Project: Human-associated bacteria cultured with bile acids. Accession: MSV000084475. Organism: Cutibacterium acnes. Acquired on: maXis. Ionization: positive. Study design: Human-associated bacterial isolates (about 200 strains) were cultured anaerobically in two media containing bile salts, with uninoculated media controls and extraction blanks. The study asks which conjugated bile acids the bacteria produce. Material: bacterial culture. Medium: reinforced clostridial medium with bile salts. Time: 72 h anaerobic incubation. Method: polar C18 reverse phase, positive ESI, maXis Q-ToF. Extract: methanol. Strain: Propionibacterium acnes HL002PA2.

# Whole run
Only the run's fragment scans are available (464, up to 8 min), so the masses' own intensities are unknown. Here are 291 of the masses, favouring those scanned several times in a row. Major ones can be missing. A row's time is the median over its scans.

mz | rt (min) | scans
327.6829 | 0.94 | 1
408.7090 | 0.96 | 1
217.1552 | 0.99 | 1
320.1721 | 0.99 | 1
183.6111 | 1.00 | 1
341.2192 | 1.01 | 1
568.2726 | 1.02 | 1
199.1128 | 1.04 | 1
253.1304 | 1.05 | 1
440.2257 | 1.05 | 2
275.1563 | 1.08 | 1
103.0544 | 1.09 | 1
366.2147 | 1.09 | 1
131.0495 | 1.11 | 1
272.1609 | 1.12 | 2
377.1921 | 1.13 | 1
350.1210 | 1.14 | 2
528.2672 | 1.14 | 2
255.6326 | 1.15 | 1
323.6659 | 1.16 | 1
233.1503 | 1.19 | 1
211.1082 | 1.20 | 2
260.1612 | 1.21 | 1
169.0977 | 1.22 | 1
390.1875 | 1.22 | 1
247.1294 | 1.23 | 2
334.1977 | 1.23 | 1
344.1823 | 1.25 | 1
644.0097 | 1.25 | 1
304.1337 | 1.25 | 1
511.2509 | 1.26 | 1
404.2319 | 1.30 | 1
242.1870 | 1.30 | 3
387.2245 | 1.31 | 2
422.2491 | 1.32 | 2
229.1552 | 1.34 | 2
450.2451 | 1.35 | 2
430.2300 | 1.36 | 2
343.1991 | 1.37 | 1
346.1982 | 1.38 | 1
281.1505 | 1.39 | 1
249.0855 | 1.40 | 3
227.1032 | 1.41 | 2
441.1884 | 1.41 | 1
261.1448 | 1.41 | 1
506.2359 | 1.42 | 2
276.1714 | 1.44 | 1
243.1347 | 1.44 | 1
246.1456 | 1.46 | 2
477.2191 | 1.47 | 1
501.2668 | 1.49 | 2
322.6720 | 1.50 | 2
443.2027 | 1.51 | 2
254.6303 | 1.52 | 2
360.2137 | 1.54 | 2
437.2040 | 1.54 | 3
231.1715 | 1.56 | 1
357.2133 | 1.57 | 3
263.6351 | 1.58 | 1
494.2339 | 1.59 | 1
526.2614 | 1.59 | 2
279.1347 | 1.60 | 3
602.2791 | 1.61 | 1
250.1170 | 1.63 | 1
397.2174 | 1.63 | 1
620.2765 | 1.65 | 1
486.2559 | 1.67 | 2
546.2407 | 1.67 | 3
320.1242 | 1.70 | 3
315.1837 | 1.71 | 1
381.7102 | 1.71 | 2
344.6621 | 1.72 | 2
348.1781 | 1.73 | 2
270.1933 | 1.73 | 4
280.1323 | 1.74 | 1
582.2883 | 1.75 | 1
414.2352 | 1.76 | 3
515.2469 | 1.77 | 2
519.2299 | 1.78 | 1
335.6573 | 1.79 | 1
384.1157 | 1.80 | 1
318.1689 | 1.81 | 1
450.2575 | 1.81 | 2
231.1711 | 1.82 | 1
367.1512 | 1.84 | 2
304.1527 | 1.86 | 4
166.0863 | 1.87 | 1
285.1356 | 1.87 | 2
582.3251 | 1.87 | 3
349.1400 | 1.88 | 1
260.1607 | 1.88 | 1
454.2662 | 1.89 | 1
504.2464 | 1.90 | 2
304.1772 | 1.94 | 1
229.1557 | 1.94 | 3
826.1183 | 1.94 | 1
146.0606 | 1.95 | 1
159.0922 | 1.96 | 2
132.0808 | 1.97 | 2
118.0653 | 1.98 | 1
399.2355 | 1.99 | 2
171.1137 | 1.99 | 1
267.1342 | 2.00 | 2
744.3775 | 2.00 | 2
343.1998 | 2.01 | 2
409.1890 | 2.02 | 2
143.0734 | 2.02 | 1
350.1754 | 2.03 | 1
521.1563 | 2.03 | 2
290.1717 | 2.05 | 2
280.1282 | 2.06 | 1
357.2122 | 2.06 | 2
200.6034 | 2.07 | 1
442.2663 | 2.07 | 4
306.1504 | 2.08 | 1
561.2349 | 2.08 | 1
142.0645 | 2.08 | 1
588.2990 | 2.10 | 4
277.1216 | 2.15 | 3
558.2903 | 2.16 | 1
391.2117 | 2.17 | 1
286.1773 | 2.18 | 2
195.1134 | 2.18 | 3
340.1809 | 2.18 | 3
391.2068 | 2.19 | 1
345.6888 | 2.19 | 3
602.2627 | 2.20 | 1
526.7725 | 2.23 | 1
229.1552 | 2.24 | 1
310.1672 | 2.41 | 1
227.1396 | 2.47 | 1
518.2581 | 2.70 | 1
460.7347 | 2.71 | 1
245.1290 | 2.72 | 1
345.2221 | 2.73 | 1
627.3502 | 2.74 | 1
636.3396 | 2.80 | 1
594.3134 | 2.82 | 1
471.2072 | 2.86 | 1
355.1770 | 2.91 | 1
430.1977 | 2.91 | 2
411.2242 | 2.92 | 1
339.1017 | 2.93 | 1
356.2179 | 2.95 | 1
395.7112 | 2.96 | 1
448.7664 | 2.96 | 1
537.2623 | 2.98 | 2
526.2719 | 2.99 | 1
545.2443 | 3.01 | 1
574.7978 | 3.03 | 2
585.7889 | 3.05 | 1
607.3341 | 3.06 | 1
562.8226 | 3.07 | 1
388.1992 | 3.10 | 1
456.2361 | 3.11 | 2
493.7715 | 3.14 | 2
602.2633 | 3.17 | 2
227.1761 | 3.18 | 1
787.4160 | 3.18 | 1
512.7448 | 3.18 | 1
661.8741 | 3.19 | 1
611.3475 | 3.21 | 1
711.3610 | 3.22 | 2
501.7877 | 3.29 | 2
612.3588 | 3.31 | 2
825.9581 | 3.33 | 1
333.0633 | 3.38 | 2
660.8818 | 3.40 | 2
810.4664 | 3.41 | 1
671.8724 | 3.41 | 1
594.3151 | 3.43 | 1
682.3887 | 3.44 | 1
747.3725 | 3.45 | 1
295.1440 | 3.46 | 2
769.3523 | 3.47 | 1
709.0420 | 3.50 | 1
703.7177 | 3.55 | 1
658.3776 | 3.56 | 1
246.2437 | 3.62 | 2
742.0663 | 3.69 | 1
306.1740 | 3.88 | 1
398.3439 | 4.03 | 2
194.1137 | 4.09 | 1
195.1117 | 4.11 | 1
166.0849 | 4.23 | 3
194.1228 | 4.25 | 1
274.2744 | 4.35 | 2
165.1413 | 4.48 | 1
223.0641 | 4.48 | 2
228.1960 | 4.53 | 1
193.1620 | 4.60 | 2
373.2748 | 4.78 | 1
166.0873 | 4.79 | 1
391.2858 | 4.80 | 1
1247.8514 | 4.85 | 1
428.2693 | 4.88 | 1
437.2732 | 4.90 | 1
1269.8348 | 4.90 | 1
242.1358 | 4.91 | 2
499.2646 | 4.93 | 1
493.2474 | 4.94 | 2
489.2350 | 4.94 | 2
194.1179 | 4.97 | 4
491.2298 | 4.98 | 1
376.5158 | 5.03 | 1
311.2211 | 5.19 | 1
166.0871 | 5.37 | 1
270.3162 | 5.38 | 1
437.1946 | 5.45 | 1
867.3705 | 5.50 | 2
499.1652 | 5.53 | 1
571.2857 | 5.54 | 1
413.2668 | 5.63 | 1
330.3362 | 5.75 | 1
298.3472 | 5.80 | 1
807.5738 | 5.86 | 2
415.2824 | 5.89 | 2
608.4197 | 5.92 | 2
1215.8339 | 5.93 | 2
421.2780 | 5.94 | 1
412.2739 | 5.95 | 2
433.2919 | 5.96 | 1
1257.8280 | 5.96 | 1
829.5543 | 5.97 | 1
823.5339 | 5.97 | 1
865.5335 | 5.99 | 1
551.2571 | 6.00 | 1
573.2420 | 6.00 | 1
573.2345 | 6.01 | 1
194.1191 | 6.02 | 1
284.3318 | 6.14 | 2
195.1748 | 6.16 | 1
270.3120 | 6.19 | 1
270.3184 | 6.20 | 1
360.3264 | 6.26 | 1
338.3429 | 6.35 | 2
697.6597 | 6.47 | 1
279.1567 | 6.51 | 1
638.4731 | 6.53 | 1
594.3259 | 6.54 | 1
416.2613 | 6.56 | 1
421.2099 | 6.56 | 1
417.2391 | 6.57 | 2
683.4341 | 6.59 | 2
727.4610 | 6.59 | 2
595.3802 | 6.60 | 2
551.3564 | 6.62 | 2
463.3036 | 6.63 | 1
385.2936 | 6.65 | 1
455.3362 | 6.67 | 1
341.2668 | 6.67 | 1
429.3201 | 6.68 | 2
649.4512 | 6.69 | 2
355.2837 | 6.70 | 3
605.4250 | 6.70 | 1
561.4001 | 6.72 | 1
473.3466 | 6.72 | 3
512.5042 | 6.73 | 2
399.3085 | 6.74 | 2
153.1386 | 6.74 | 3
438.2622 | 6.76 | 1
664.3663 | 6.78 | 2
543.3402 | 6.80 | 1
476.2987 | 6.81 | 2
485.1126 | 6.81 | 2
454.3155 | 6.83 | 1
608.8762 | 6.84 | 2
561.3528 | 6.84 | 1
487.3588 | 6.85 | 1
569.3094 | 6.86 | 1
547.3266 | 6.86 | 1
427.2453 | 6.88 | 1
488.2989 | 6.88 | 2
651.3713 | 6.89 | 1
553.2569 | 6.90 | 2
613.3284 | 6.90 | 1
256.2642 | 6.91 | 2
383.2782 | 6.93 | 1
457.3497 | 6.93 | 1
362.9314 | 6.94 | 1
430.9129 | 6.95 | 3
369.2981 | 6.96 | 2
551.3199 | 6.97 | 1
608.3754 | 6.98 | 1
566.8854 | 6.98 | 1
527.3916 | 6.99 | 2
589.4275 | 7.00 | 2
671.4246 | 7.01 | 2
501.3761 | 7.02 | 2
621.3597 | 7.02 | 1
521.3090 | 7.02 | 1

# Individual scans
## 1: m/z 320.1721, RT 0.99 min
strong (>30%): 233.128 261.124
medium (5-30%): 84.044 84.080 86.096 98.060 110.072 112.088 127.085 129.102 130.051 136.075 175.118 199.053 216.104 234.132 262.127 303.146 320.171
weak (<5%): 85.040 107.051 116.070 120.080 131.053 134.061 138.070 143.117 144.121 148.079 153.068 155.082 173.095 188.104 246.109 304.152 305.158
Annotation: [M+H]+ of C15H21N5O3; a weak lead is N=C(N)NCCCC1NC(=O)C(Cc2ccc(O)cc2)NC1=O or something close to it. (p = 0.67).
Peak formulas, by exact mass:
320.171: precursor
303.146: C15H19N4O3+ (NH3 lost)
261.124: C14H17N2O3+ (CH5N3 lost)
233.128: C13H17N2O2+ (C2H5N3O lost)
175.118: C6H15N4O2+
143.117: C7H15N2O+
136.075: C8H10NO+
129.102: C6H13N2O+
116.070: C5H10NO2+
110.072: C5H8N3+
98.060: C5H8NO+
86.096: C5H12N+
84.080: C5H10N+
84.044: C4H6NO+

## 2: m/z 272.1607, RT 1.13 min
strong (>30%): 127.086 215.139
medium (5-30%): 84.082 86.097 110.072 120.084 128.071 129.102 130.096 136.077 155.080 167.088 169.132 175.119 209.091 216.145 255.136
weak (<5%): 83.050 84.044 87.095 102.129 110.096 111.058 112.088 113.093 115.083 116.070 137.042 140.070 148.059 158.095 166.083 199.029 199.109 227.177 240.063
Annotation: [M+H]+ of C12H21N3O4; a weak lead is Gly-Pro-Val, CC(C)C(NC(=O)C1CCCN1C(=O)CN)C(=O)O or something close to it. (p = 0.64).
Peak formulas, by exact mass:
215.139: C10H19N2O3+ (C2H3NO lost)
209.091: C10H13N2O3+
140.070: C7H10NO2+
129.102: C6H13N2O+
128.071: C6H10NO2+
127.086: C6H11N2O+
116.070: C5H10NO2+
110.096: C7H12N+
86.097: C5H12N+
84.082: C5H10N+

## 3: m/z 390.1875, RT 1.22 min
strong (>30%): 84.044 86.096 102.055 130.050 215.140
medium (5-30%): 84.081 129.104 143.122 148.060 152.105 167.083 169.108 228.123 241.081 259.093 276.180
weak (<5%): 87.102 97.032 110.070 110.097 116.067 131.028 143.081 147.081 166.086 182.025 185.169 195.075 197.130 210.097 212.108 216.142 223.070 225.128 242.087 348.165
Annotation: [M+H]+ of C16H27N3O8; a weak lead is Leu-Glu-Glu, CC(C)CC(N)C(=O)NC(CCC(=O)O)C(=O)NC(CCC(=O)O)C(=O)O or something close to it. (p = 0.52). Likely class: Polypeptides.
Candidates for C16H27N3O8 [M+H]+, with the chance of each:
Leu-Glu-Glu, CC(C)CC(N)C(=O)NC(CCC(=O)O)C(=O)NC(CCC(=O)O)C(=O)O 0.40
Ile-Glu-Glu, CCC(C)C(N)C(=O)NC(CCC(=O)O)C(=O)NC(CCC(=O)O)C(=O)O 0.06
other 0.54
Peak formulas, by exact mass:
276.180: C13H26NO5+
259.093: C10H15N2O6+
241.081: C10H13N2O5+
228.123: C11H18NO4+
215.140: C13H17N3+•
166.086: C9H12NO2+
148.060: C5H10NO4+
130.050: C5H8NO3+
110.097: C7H12N+
102.055: C4H8NO2+
86.096: C5H12N+
84.081: C5H10N+
84.044: C4H6NO+

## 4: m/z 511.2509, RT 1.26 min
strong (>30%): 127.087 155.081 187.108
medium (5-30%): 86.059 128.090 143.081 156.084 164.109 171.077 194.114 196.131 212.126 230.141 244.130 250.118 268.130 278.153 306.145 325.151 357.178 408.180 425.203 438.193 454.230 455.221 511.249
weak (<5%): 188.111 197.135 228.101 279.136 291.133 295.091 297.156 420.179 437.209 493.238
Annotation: [M+H]+ of C22H34N6O8; a weak lead is CC(NC(=O)C1CCCN1C(=O)CNC(=O)C1CC(O)CN1C(=O)C1CCCN1C(=O)CN)C(=O)O or something close to it. (p = 0.69). Likely class: Polypeptides.
Peak formulas, by exact mass:
511.249: precursor
493.238: C22H33N6O7+ (H2O lost)
454.230: C20H32N5O7+ (C2H3NO lost)
425.203: C19H29N4O7+ (C3H6N2O lost)
357.178: C15H25N4O6+
325.151: C14H21N4O5+
306.145: C15H20N3O4+
297.156: C13H21N4O4+
279.136: C15H15N6+
278.153: C19H20NO+
268.130: C12H18N3O4+
250.118: C12H16N3O3+
244.130: C10H18N3O4+
230.141: C12H16N5+
228.101: C14H14NO2+
194.114: C6H16N3O4+
187.108: C8H15N2O3+
171.077: C7H11N2O3+
155.081: C7H11N2O2+
143.081: C6H11N2O2+
127.087: C6H11N2O+

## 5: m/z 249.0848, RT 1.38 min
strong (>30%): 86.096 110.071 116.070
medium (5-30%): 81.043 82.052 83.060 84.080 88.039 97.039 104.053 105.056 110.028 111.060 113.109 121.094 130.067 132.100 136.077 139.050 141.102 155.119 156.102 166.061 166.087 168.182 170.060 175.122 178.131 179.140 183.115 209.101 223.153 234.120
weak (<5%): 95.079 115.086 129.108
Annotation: Ion C10H14N2NaO4+, likely [M+Na]+ of C10H14N2O4; structure open. This scan alone may not settle the call. (p = 0.72).
Candidates for C10H14N2O4 [M+Na]+, with the chance of each:
Carbidopa, CC(Cc1ccc(O)c(O)c1)(NN)C(=O)O 0.28
Porphobilinogen, NCc1[nH]cc(CCC(=O)O)c1CC(=O)O 0.08
other 0.64
Peak formulas, by exact mass:
166.087: C9H12NO2+ (CH2NNaO2 lost)
156.102: C8H14NO2+ (C2NNaO2 lost)
141.102: C7H13N2O+
139.050: C6H7N2O2+
136.077: C8H10NO+
116.070: C5H10NO2+
115.086: C5H11N2O+
97.039: C4H5N2O+
88.039: C3H6NO2+
86.096: C5H12N+
84.080: C5H10N+
83.060: C4H7N2+
81.043: C2H6N2Na+

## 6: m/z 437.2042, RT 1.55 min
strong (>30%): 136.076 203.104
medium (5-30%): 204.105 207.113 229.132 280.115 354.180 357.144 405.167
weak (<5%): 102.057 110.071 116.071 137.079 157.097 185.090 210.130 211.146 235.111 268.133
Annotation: Ion C20H29N4O7+, likely [M+H]+ of C20H28N4O7; structure open. (p = 0.97). Likely class: Polypeptides.
Peak formulas, by exact mass:
357.144: C19H21N2O5+
280.115: C9H18N3O7+
207.113: C11H15N2O2+
203.104: C8H15N2O4+
136.076: C8H10NO+

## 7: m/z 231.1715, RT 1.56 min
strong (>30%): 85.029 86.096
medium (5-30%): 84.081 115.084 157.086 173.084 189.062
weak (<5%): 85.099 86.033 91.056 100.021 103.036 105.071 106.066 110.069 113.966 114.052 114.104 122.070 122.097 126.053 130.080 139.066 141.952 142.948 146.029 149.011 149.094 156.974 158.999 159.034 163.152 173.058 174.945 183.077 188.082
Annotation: [M+H]+ of C11H22N2O3; a weak lead is ValylIsoleucine, CCC(C)C(NC(=O)C(N)C(C)C)C(=O)O or something close to it. (p = 0.55). Likely class: Carboxylic acids and derivatives. This scan alone may not settle the call.
Peak formulas, by exact mass:
157.086: C8H13O3+ (C3H10N2 lost)
106.066: C7H8N+
105.071: C8H9+
86.096: C5H12N+
85.029: C4H5O2+
84.081: C5H10N+

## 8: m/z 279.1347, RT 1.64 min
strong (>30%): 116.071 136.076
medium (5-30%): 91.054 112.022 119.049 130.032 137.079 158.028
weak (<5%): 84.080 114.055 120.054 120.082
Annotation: tyrosyl-proline, NC(Cc1ccc(O)cc1)C(=O)N1CCCC1C(=O)O or a close isomer (C14H18N2O4, [M+H]+). (p = 0.96).
Peak formulas, by exact mass:
136.076: C8H10NO+
119.049: C8H7O+
116.071: C5H10NO2+
91.054: C7H7+

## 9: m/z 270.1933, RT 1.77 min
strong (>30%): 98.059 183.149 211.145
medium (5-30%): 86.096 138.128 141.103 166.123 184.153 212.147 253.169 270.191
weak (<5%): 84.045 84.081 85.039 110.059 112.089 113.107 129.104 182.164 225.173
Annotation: Ion C12H24N5O2+, likely [M+H]+ of C12H23N5O2; structure open. (p = 0.98).
Candidates for C12H23N5O2 [M+H]+, with the chance of each:
cyclo(L-Leu-Arg), CC(C)CC1NC(=O)C(CCCNC(=N)N)NC1=O 0.44
CCC(C)C1NC(=O)C(CCCNC(=N)N)NC1=O (in silico) 0.07
other 0.49
Peak formulas, by exact mass:
270.191: precursor
211.145: C11H19N2O2+ (CH5N3 lost)
183.149: C10H19N2O+ (C2H5N3O lost)
166.123: C10H16NO+
141.103: C7H13N2O+
138.128: C9H16N+
113.107: C6H13N2+
98.059: C5H8NO+
86.096: C5H12N+

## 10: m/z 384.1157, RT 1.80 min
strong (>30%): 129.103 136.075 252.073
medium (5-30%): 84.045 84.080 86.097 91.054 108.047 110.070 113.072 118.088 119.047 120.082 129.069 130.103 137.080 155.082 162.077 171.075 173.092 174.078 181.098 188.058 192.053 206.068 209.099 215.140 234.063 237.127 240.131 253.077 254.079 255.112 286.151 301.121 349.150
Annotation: Likely S-N6-succinyladenosine, O=C(O)CC(Nc1ncnc2c1ncn2C1OC(CO)C(O)C1O)C(=O)O (C14H17N5O8, [M+H]+). (p = 0.78).
Candidates for C14H17N5O8 [M+H]+, with the chance of each:
S-N6-succinyladenosine, O=C(O)CC(Nc1ncnc2c1ncn2C1OC(CO)C(O)C1O)C(=O)O 0.78
other 0.22
Peak formulas, by exact mass:
252.073: C9H10N5O4+
234.063: C9H8N5O3+
206.068: C8H8N5O2+
192.053: C7H6N5O2+
188.058: C10H8N2O2+•
181.098: C9H13N2O2+
173.092: C7H13N2O3+
162.077: C7H8N5+
155.082: C7H11N2O2+
136.075: C8H10NO+
129.103: C6H13N2O+
119.047: C6H5N3+•
91.054: C7H7+
86.097: C5H12N+
84.080: C5H10N+
84.045: C4H6NO+

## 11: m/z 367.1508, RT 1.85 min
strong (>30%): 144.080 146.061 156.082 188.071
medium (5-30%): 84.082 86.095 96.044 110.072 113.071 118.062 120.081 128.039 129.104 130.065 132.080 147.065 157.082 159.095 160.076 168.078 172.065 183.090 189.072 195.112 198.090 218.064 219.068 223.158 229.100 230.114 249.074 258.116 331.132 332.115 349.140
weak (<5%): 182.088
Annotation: Tentatively 1-beta-D-Glucopyranosyl-L-tryptophan, NC(Cc1cn(C2OC(CO)C(O)C(O)C2O)c2ccccc12)C(=O)O (C17H22N2O7, [M+H]+). (p = 0.68).
Candidates for C17H22N2O7 [M+H]+, with the chance of each:
1-beta-D-Glucopyranosyl-L-tryptophan, NC(Cc1cn(C2OC(CO)C(O)C(O)C2O)c2ccccc12)C(=O)O 0.68
Tryptophan 2-C-mannoside, NC(Cc1c(C2OC(CO)C(O)C(O)C2O)[nH]c2ccccc12)C(=O)O 0.09
other 0.23
Peak formulas, by exact mass:
349.140: C17H21N2O6+ (H2O lost)
332.115: C17H18NO6+ (H2O + NH3 lost)
195.112: C10H15N2O2+
188.071: C11H10NO2+
183.090: C9H13NO3+•
160.076: C10H10NO+
144.080: C10H10N+
132.080: C9H10N+
130.065: C9H8N+
120.081: C8H10N+
113.071: C5H9N2O+
96.044: C5H6NO+
84.082: C5H10N+

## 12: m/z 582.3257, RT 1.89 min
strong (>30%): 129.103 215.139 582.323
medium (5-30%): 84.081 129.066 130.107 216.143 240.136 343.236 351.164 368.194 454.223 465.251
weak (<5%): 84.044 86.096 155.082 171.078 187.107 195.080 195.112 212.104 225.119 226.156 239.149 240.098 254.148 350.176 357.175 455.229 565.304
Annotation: Ion C26H44N7O8+, likely [M+H]+ of C26H43N7O8; structure open. (p = 0.97).
Peak formulas, by exact mass:
582.323: precursor
455.229: C24H31N4O5+
368.194: C16H26N5O5+
215.139: C10H19N2O3+
187.107: C8H15N2O3+
129.103: C6H13N2O+
129.066: C5H9N2O2+
84.081: C5H10N+

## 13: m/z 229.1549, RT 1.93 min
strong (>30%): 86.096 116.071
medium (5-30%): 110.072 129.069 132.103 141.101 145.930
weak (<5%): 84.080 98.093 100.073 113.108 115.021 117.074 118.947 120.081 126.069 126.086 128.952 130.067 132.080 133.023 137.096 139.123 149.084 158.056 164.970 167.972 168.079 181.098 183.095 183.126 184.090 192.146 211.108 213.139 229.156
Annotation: Ion C11H21N2O3+, likely [M+H]+ of C11H20N2O3; structure open. (p = 0.93).
Candidates for C11H20N2O3 [M+H]+, with the chance of each:
H-Ile-Pro-OH, CCC(C)C(N)C(=O)N1CCCC1C(=O)O 0.14
Leucylproline, CC(C)CC(N)C(=O)N1CCCC1C(=O)O 0.10
other 0.76
Peak formulas, by exact mass:
229.156: precursor
116.071: C5H10NO2+
86.096: C5H12N+

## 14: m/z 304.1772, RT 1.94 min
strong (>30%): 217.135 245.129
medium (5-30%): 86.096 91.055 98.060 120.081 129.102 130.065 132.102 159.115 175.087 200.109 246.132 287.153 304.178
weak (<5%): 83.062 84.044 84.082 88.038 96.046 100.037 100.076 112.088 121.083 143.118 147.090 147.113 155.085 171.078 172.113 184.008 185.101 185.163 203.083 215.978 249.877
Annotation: Likely N=C(N)NCCCC1NC(=O)C(Cc2ccccc2)NC1=O or a close isomer (C15H21N5O2, [M+H]+). (p = 0.73). Likely class: Carboxylic acids and derivatives.
Peak formulas, by exact mass:
304.178: precursor
245.129: C14H17N2O2+ (CH5N3 lost)
217.135: C13H17N2O+ (C2H5N3O lost)
175.087: C10H11N2O+
147.113: C6H15N2O2+
132.102: C6H14NO2+
130.065: C9H8N+
129.102: C6H13N2O+
120.081: C8H10N+
98.060: C5H8NO+
91.055: C7H7+
86.096: C5H12N+

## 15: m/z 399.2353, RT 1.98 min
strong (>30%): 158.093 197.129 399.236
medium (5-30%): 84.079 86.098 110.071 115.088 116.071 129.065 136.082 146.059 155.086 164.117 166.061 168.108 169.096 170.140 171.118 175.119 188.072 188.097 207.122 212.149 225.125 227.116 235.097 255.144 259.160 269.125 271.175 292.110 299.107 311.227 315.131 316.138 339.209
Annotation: [M+H]+ of C17H30N6O5; a weak lead is Pyroglutamylisoleucylarginine, CCC(C)C(NC(=O)C1CCC(=O)N1)C(=O)NC(CCCN=C(N)N)C(=O)O or something close to it. (p = 0.58).
Candidates for C17H30N6O5 [M+H]+, with the chance of each:
Pyroglutamylisoleucylarginine, CCC(C)C(NC(=O)C1CCC(=O)N1)C(=O)NC(CCCN=C(N)N)C(=O)O 0.15
CC(C)CC(NC(=O)C1CCC(=O)N1)C(=O)NC(CCCN=C(N)N)C(=O)O 0.12
other 0.73
Peak formulas, by exact mass:
399.236: precursor
269.125: C11H17N4O4+
255.144: C11H19N4O3+
235.097: C13H15O4+
227.116: C11H17NO4+•
225.125: C14H15N3+•
207.122: C9H19O5+
197.129: C10H17N2O2+
175.119: C6H15N4O2+
170.140: C7H16N5+
169.096: C8H13N2O2+
166.061: C7H8N3O2+
158.093: C6H12N3O2+
155.086: C12H11+
146.059: C7H6N4+•
116.071: C5H10NO2+
110.071: C5H8N3+

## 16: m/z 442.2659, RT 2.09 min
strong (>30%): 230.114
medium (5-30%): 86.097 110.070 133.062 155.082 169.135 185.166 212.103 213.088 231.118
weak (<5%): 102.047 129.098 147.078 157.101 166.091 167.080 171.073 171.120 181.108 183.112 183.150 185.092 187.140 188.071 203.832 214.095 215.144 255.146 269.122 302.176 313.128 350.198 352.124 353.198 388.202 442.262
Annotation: Ion C20H36N5O6+, likely [M+H]+ of C20H35N5O6; structure open. (p = 0.94).
Candidates for C20H35N5O6 [M+H]+, with the chance of each:
CC(C)CC(N)C(=O)NC(C(=O)N1CCCC1C(=O)NC(CC(N)=O)C(=O)O)C(C)C (in silico) 0.09
CCC(C)C(N)C(=O)NC(C(=O)N1CCCC1C(=O)NC(CC(N)=O)C(=O)O)C(C)C (in silico) 0.06
other 0.85
Peak formulas, by exact mass:
442.262: precursor
230.114: C9H16N3O4+
212.103: C9H14N3O3+
183.150: C10H19N2O+
155.082: C7H11N2O2+
110.070: C5H8N3+
86.097: C5H12N+

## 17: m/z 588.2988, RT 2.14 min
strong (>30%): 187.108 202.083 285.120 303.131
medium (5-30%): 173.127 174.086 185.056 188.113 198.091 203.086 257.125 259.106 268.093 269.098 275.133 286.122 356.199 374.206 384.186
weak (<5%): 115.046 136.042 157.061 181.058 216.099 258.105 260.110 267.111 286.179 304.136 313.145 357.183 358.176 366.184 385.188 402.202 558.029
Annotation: Ion C24H42N7O10+, likely [M+H]+ of C24H41N7O10; structure open. (p = 0.96).
Peak formulas, by exact mass:
285.120: C11H17N4O5+
275.133: C8H17N7O4+•
257.125: C10H17N4O4+
198.091: C13H12NO+
187.108: C8H15N2O3+
185.056: C7H9N2O4+

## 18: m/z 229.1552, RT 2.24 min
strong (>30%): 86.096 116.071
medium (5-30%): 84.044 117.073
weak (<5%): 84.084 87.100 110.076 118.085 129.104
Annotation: [M+H]+ of C11H20N2O3; a weak lead is H-Ile-Pro-OH, CCC(C)C(N)C(=O)N1CCCC1C(=O)O or something close to it. (p = 0.50).
Candidates for C11H20N2O3 [M+H]+, with the chance of each:
H-Ile-Pro-OH, CCC(C)C(N)C(=O)N1CCCC1C(=O)O 0.18
Leucylproline, CC(C)CC(N)C(=O)N1CCCC1C(=O)O 0.14
other 0.68
Peak formulas, by exact mass:
116.071: C5H10NO2+
86.096: C5H12N+
84.044: C4H6NO+

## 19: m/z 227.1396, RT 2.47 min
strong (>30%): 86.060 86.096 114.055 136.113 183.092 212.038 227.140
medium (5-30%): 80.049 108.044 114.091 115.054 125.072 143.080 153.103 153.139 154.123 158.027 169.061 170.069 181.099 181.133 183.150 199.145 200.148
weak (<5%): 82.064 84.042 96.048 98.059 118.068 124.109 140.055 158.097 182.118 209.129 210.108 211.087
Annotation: Likely cyclo(L-Leu-L-4-Hyp), CC(C)CC1NC(=O)C2CC(O)CN2C1=O or a close isomer (C11H18N2O3, [M+H]+). (p = 0.82).
Candidates for C11H18N2O3 [M+H]+, with the chance of each:
cyclo(L-Leu-L-4-Hyp), CC(C)CC1NC(=O)C2CC(O)CN2C1=O 0.25
CC(C)CC1NC(=O)C2C(O)CCN2C1=O 0.13
CCC(C)C1NC(=O)C2CC(O)CN2C1=O 0.05
other 0.57
Peak formulas, by exact mass:
227.140: precursor
199.145: C10H19N2O2+ (CO lost)
183.150: C10H19N2O+ (CO2 lost)
182.118: C10H16NO2+ (CH3NO lost)
181.133: C10H17N2O+ (CH2O2 lost)
169.061: C7H9N2O3+ (C4H10 lost)
154.123: C9H16NO+ (C2H3NO2 lost)
153.139: C9H17N2+ (C2H2O3 lost)
115.054: C9H7+
114.091: C6H12NO+
114.055: C5H8NO2+
108.044: C6H6NO+
86.096: C5H12N+
86.060: C4H8NO+
80.049: C5H6N+

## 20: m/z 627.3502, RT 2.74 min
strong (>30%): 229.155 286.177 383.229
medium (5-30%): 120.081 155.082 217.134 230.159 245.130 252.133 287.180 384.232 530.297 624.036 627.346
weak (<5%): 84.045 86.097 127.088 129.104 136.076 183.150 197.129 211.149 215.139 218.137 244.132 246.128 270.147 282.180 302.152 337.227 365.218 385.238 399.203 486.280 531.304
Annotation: Likely Isoleucine, L-prolyl-phenylalanyl-prolylglycyl-prolyl-, CCC(C)C(NC(=O)C1CCCN1C(=O)CNC(=O)C1CCCN1C(=O)C(Cc1ccccc1)NC(=O)C1CCCN1)C(=O)O or a close isomer (C32H46N6O7, [M+H]+). (p = 0.71).
Peak formulas, by exact mass:
627.346: precursor
530.297: C27H40N5O6+ (C5H7NO lost)
399.203: C21H27N4O4+
383.229: C18H31N4O5+
337.227: C22H29N2O+
286.177: C13H24N3O4+
252.133: C12H18N3O3+
245.130: C14H17N2O2+
229.155: C11H21N2O3+
217.134: C13H17N2O+
155.082: C7H11N2O2+
120.081: C8H10N+
86.097: C5H12N+

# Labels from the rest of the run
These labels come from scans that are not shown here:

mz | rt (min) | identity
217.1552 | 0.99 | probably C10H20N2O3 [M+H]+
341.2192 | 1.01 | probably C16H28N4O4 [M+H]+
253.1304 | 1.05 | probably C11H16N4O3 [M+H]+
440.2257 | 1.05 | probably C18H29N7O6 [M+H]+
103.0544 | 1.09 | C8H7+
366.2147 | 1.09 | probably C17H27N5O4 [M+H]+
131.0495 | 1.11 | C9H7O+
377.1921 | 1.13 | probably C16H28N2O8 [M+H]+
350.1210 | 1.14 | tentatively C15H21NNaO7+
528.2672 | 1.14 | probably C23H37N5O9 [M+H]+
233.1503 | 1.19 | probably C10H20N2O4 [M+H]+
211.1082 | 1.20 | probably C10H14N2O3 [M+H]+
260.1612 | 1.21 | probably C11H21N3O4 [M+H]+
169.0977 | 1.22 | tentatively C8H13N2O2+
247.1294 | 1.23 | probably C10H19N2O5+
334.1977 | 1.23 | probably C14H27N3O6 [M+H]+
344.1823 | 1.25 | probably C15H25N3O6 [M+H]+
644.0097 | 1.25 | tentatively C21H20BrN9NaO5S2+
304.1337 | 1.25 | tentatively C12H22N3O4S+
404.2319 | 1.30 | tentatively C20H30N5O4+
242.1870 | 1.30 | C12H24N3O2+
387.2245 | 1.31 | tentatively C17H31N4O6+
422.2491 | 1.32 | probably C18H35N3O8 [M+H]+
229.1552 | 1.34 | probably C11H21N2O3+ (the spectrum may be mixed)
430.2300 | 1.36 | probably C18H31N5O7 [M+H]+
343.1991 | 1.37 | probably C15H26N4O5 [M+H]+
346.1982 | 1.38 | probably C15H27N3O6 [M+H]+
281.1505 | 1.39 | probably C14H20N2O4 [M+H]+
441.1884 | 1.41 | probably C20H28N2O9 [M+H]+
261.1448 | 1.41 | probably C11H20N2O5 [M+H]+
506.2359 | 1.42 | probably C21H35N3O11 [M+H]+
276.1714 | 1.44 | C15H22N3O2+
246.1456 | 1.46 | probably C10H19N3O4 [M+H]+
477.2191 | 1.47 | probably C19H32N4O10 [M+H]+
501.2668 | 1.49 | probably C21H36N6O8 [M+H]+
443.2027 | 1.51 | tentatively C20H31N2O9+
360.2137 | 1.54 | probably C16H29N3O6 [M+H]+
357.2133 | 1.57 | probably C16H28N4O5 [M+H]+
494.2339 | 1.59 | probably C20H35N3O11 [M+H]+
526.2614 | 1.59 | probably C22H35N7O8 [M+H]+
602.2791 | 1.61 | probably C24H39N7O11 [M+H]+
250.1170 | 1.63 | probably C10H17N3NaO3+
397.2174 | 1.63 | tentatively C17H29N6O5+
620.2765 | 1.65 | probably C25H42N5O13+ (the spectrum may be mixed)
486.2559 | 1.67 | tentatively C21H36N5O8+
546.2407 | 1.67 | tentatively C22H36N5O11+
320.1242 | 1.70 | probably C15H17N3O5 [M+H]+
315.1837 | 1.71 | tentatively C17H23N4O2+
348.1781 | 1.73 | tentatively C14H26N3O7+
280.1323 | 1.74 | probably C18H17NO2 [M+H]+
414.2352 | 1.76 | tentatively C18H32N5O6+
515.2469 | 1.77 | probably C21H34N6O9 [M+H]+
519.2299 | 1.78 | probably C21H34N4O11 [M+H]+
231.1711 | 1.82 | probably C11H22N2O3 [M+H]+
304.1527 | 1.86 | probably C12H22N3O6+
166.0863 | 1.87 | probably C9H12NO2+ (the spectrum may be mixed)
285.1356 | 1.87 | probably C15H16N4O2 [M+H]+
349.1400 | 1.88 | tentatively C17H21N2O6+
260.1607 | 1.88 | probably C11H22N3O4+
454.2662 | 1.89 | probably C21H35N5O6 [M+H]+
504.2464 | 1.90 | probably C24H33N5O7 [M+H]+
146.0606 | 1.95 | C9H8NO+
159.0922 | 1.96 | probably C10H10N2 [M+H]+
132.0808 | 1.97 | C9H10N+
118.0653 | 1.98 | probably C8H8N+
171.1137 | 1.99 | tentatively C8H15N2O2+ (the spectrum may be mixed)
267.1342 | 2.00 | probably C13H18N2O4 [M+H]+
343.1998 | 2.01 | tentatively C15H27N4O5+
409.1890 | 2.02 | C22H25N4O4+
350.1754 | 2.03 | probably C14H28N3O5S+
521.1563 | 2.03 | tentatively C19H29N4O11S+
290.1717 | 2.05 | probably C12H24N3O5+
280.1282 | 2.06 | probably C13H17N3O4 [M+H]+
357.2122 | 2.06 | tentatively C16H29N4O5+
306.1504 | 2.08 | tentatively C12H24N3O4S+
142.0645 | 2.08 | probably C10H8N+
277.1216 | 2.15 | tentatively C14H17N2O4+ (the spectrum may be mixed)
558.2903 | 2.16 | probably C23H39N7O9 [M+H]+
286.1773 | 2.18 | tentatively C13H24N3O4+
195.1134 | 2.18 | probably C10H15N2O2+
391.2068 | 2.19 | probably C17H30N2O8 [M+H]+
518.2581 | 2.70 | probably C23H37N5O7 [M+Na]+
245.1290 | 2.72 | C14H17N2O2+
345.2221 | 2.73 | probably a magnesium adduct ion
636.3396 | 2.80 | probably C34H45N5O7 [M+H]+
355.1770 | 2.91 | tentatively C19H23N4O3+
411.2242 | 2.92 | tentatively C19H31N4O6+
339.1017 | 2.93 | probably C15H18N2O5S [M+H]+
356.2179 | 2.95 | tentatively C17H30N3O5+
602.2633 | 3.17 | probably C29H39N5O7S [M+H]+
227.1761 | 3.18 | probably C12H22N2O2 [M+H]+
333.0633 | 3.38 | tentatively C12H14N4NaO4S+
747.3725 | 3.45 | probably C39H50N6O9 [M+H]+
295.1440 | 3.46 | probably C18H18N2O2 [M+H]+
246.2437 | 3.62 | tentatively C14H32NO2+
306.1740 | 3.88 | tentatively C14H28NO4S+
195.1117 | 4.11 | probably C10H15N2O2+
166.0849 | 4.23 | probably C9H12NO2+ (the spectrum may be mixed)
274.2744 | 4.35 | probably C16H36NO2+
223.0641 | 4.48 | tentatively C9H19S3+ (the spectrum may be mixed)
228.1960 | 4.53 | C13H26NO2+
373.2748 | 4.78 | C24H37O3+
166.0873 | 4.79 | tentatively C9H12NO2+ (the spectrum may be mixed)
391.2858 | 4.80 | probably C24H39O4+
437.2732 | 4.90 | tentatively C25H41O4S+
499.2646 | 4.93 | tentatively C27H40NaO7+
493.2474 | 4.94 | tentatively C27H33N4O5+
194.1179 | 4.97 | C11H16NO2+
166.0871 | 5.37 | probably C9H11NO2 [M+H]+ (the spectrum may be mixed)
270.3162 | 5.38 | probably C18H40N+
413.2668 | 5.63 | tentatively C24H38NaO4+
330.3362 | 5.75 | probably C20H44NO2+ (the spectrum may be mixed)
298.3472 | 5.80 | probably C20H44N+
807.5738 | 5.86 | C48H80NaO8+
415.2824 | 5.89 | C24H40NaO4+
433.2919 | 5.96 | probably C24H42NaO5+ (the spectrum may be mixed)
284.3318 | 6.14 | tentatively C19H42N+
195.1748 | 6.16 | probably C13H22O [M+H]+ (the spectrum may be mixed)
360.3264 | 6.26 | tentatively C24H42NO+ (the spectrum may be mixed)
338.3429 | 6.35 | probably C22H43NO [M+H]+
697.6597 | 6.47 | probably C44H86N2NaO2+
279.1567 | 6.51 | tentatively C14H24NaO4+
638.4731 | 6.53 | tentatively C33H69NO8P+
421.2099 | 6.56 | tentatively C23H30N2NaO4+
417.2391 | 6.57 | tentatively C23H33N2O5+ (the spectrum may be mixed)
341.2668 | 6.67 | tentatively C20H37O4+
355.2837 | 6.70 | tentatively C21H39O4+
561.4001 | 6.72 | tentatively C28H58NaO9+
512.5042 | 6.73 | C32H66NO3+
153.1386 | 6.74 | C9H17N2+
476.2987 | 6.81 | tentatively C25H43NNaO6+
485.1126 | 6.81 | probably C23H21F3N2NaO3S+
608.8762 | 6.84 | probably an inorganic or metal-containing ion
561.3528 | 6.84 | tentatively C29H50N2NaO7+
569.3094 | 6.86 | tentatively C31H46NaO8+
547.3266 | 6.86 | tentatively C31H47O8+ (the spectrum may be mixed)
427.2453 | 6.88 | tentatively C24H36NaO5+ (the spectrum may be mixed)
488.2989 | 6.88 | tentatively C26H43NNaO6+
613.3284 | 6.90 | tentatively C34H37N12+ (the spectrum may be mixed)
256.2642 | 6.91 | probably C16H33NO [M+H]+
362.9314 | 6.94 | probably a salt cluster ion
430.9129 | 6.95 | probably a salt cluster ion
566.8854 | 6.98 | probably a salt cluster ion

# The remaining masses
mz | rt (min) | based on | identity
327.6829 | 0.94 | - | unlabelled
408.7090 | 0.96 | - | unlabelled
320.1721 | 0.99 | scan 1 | tentatively N=C(N)NCCCC1NC(=O)C(Cc2ccc(O)cc2)NC1=O or an isomer, C15H21N5O3 [M+H]+
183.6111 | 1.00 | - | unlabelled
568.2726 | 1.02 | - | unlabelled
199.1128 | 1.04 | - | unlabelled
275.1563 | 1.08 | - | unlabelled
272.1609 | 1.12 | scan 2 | tentatively Gly-Pro-Val or an isomer, C12H21N3O4 [M+H]+
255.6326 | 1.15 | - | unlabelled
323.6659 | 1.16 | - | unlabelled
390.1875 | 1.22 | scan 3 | tentatively Leu-Glu-Glu or an isomer, C16H27N3O8 [M+H]+
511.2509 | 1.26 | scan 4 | tentatively CC(NC(=O)C1CCCN1C(=O)CNC(=O)C1CC(O)CN1C(=O)C1CCCN1C(=O)CN)C(=O)O or an isomer, C22H34N6O8 [M+H]+
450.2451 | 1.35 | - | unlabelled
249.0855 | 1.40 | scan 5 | probably C10H14N2O4 [M+Na]+
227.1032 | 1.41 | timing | probably [M+H]+ of the molecule that gives 249.0855 (C10H14N2O4)
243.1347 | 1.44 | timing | probably [M+H-H2O]+ of the molecule that gives 261.1448 (C11H20N2O5)
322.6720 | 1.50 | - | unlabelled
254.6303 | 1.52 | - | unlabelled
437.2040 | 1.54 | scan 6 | probably C20H28N4O7 [M+H]+
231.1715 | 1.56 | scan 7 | tentatively ValylIsoleucine or an isomer, C11H22N2O3 [M+H]+
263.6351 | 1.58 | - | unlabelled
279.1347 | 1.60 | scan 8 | tyrosyl-proline or an isomer, C14H18N2O4 [M+H]+
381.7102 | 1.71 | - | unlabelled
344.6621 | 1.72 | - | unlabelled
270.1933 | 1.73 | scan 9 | probably C12H23N5O2 [M+H]+
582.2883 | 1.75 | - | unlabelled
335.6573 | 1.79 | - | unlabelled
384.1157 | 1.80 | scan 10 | likely S-N6-succinyladenosine, C14H17N5O8 [M+H]+
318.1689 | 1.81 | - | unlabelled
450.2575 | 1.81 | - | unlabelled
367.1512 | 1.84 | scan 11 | tentatively 1-beta-D-Glucopyranosyl-L-tryptophan, C17H22N2O7 [M+H]+
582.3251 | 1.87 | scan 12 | probably C26H43N7O8 [M+H]+
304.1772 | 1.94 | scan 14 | likely N=C(N)NCCCC1NC(=O)C(Cc2ccccc2)NC1=O or an isomer, C15H21N5O2 [M+H]+
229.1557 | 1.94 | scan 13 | probably C11H20N2O3 [M+H]+
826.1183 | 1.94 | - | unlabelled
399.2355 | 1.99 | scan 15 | tentatively Pyroglutamylisoleucylarginine or an isomer, C17H30N6O5 [M+H]+
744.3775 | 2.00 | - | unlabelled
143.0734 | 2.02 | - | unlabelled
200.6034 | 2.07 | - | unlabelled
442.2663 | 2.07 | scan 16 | probably C20H35N5O6 [M+H]+
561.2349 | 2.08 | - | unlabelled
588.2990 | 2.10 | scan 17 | probably C24H41N7O10 [M+H]+
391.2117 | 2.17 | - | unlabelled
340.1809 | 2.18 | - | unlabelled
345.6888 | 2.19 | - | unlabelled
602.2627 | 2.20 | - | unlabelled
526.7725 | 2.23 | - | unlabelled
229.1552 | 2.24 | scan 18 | tentatively H-Ile-Pro-OH or an isomer, C11H20N2O3 [M+H]+
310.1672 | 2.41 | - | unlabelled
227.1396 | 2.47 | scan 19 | likely cyclo(L-Leu-L-4-Hyp) or an isomer, C11H18N2O3 [M+H]+
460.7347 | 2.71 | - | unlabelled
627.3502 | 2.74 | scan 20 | likely Isoleucine, L-prolyl-phenylalanyl-prolylglycyl-prolyl- or an isomer, C32H46N6O7 [M+H]+
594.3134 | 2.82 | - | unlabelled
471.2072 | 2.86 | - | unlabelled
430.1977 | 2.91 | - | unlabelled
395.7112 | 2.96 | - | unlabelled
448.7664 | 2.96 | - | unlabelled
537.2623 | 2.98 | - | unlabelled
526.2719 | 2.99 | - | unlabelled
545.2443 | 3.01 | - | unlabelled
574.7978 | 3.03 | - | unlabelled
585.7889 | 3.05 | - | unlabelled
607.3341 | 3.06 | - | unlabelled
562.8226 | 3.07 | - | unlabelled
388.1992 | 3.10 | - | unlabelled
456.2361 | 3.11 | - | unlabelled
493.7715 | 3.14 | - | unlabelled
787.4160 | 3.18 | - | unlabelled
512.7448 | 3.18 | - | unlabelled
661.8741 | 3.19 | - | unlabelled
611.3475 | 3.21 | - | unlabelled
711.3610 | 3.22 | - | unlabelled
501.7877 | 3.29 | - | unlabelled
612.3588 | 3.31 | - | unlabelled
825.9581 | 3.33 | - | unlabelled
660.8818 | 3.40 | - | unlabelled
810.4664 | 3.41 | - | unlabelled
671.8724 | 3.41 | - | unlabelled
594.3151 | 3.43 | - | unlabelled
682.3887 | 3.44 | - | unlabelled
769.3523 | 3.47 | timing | probably [M+Na]+ of the molecule that gives 747.3725 (C39H50N6O9)
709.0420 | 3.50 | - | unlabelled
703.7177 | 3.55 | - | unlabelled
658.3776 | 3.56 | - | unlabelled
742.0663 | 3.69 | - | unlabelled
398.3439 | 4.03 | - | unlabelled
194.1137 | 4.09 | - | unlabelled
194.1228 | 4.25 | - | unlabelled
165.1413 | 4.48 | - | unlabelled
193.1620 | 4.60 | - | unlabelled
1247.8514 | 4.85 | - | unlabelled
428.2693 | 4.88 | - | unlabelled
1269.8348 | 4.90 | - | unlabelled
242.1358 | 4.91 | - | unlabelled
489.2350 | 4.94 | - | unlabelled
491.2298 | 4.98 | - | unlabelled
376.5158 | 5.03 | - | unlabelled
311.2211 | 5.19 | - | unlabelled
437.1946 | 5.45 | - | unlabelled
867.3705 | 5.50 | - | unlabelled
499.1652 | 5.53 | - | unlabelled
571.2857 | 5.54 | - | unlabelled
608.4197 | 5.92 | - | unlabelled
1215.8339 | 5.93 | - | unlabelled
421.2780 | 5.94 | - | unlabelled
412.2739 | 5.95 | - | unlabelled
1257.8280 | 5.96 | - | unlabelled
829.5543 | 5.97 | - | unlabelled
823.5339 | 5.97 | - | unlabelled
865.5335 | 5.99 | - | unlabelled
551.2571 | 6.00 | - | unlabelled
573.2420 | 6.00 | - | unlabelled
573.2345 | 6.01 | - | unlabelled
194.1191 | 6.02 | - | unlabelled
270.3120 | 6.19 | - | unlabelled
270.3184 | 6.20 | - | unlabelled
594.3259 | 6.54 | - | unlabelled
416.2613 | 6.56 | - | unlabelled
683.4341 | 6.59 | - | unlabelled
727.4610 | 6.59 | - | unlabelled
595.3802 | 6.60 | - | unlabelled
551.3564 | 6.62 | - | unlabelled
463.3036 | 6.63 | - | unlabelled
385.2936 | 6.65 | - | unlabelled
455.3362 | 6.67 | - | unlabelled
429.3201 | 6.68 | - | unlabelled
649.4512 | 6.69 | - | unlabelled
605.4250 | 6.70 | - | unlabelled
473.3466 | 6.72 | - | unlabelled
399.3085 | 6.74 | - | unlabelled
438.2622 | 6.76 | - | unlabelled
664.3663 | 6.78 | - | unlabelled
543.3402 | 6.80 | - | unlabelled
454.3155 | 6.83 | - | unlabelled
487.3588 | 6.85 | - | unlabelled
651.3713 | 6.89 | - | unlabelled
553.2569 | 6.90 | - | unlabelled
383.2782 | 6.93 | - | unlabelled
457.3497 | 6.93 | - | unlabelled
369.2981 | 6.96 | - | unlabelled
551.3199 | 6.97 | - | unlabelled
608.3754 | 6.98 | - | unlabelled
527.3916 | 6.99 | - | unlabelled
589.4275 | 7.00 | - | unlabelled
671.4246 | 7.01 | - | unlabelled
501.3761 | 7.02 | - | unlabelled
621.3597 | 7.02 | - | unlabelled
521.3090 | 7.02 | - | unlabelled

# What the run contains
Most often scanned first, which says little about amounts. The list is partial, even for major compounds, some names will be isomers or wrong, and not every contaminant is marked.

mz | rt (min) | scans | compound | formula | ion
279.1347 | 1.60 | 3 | tyrosyl-proline or an isomer | C14H18N2O4 | [M+H]+
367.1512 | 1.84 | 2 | tentatively 1-beta-D-Glucopyranosyl-L-tryptophan | C17H22N2O7 | [M+H]+
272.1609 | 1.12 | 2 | tentatively Gly-Pro-Val or an isomer | C12H21N3O4 | [M+H]+
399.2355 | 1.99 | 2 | tentatively Pyroglutamylisoleucylarginine or an isomer | C17H30N6O5 | [M+H]+
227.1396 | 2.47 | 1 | likely cyclo(L-Leu-L-4-Hyp) or an isomer | C11H18N2O3 | [M+H]+
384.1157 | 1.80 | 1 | likely S-N6-succinyladenosine | C14H17N5O8 | [M+H]+
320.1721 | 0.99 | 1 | tentatively N=C(N)NCCCC1NC(=O)C(Cc2ccc(O)cc2)NC1=O or an isomer | C15H21N5O3 | [M+H]+
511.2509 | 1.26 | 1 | tentatively CC(NC(=O)C1CCCN1C(=O)CNC(=O)C1CC(O)CN1C(=O)C1CCCN1C(=O)CN)C(=O)O or an isomer | C22H34N6O8 | [M+H]+
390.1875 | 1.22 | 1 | tentatively Leu-Glu-Glu or an isomer | C16H27N3O8 | [M+H]+
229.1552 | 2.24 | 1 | tentatively H-Ile-Pro-OH or an isomer | C11H20N2O3 | [M+H]+
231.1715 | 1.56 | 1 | tentatively ValylIsoleucine or an isomer | C11H22N2O3 | [M+H]+
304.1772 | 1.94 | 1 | likely N=C(N)NCCCC1NC(=O)C(Cc2ccccc2)NC1=O or an isomer | C15H21N5O2 | [M+H]+
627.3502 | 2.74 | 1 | likely Isoleucine, L-prolyl-phenylalanyl-prolylglycyl-prolyl- or an isomer | C32H46N6O7 | [M+H]+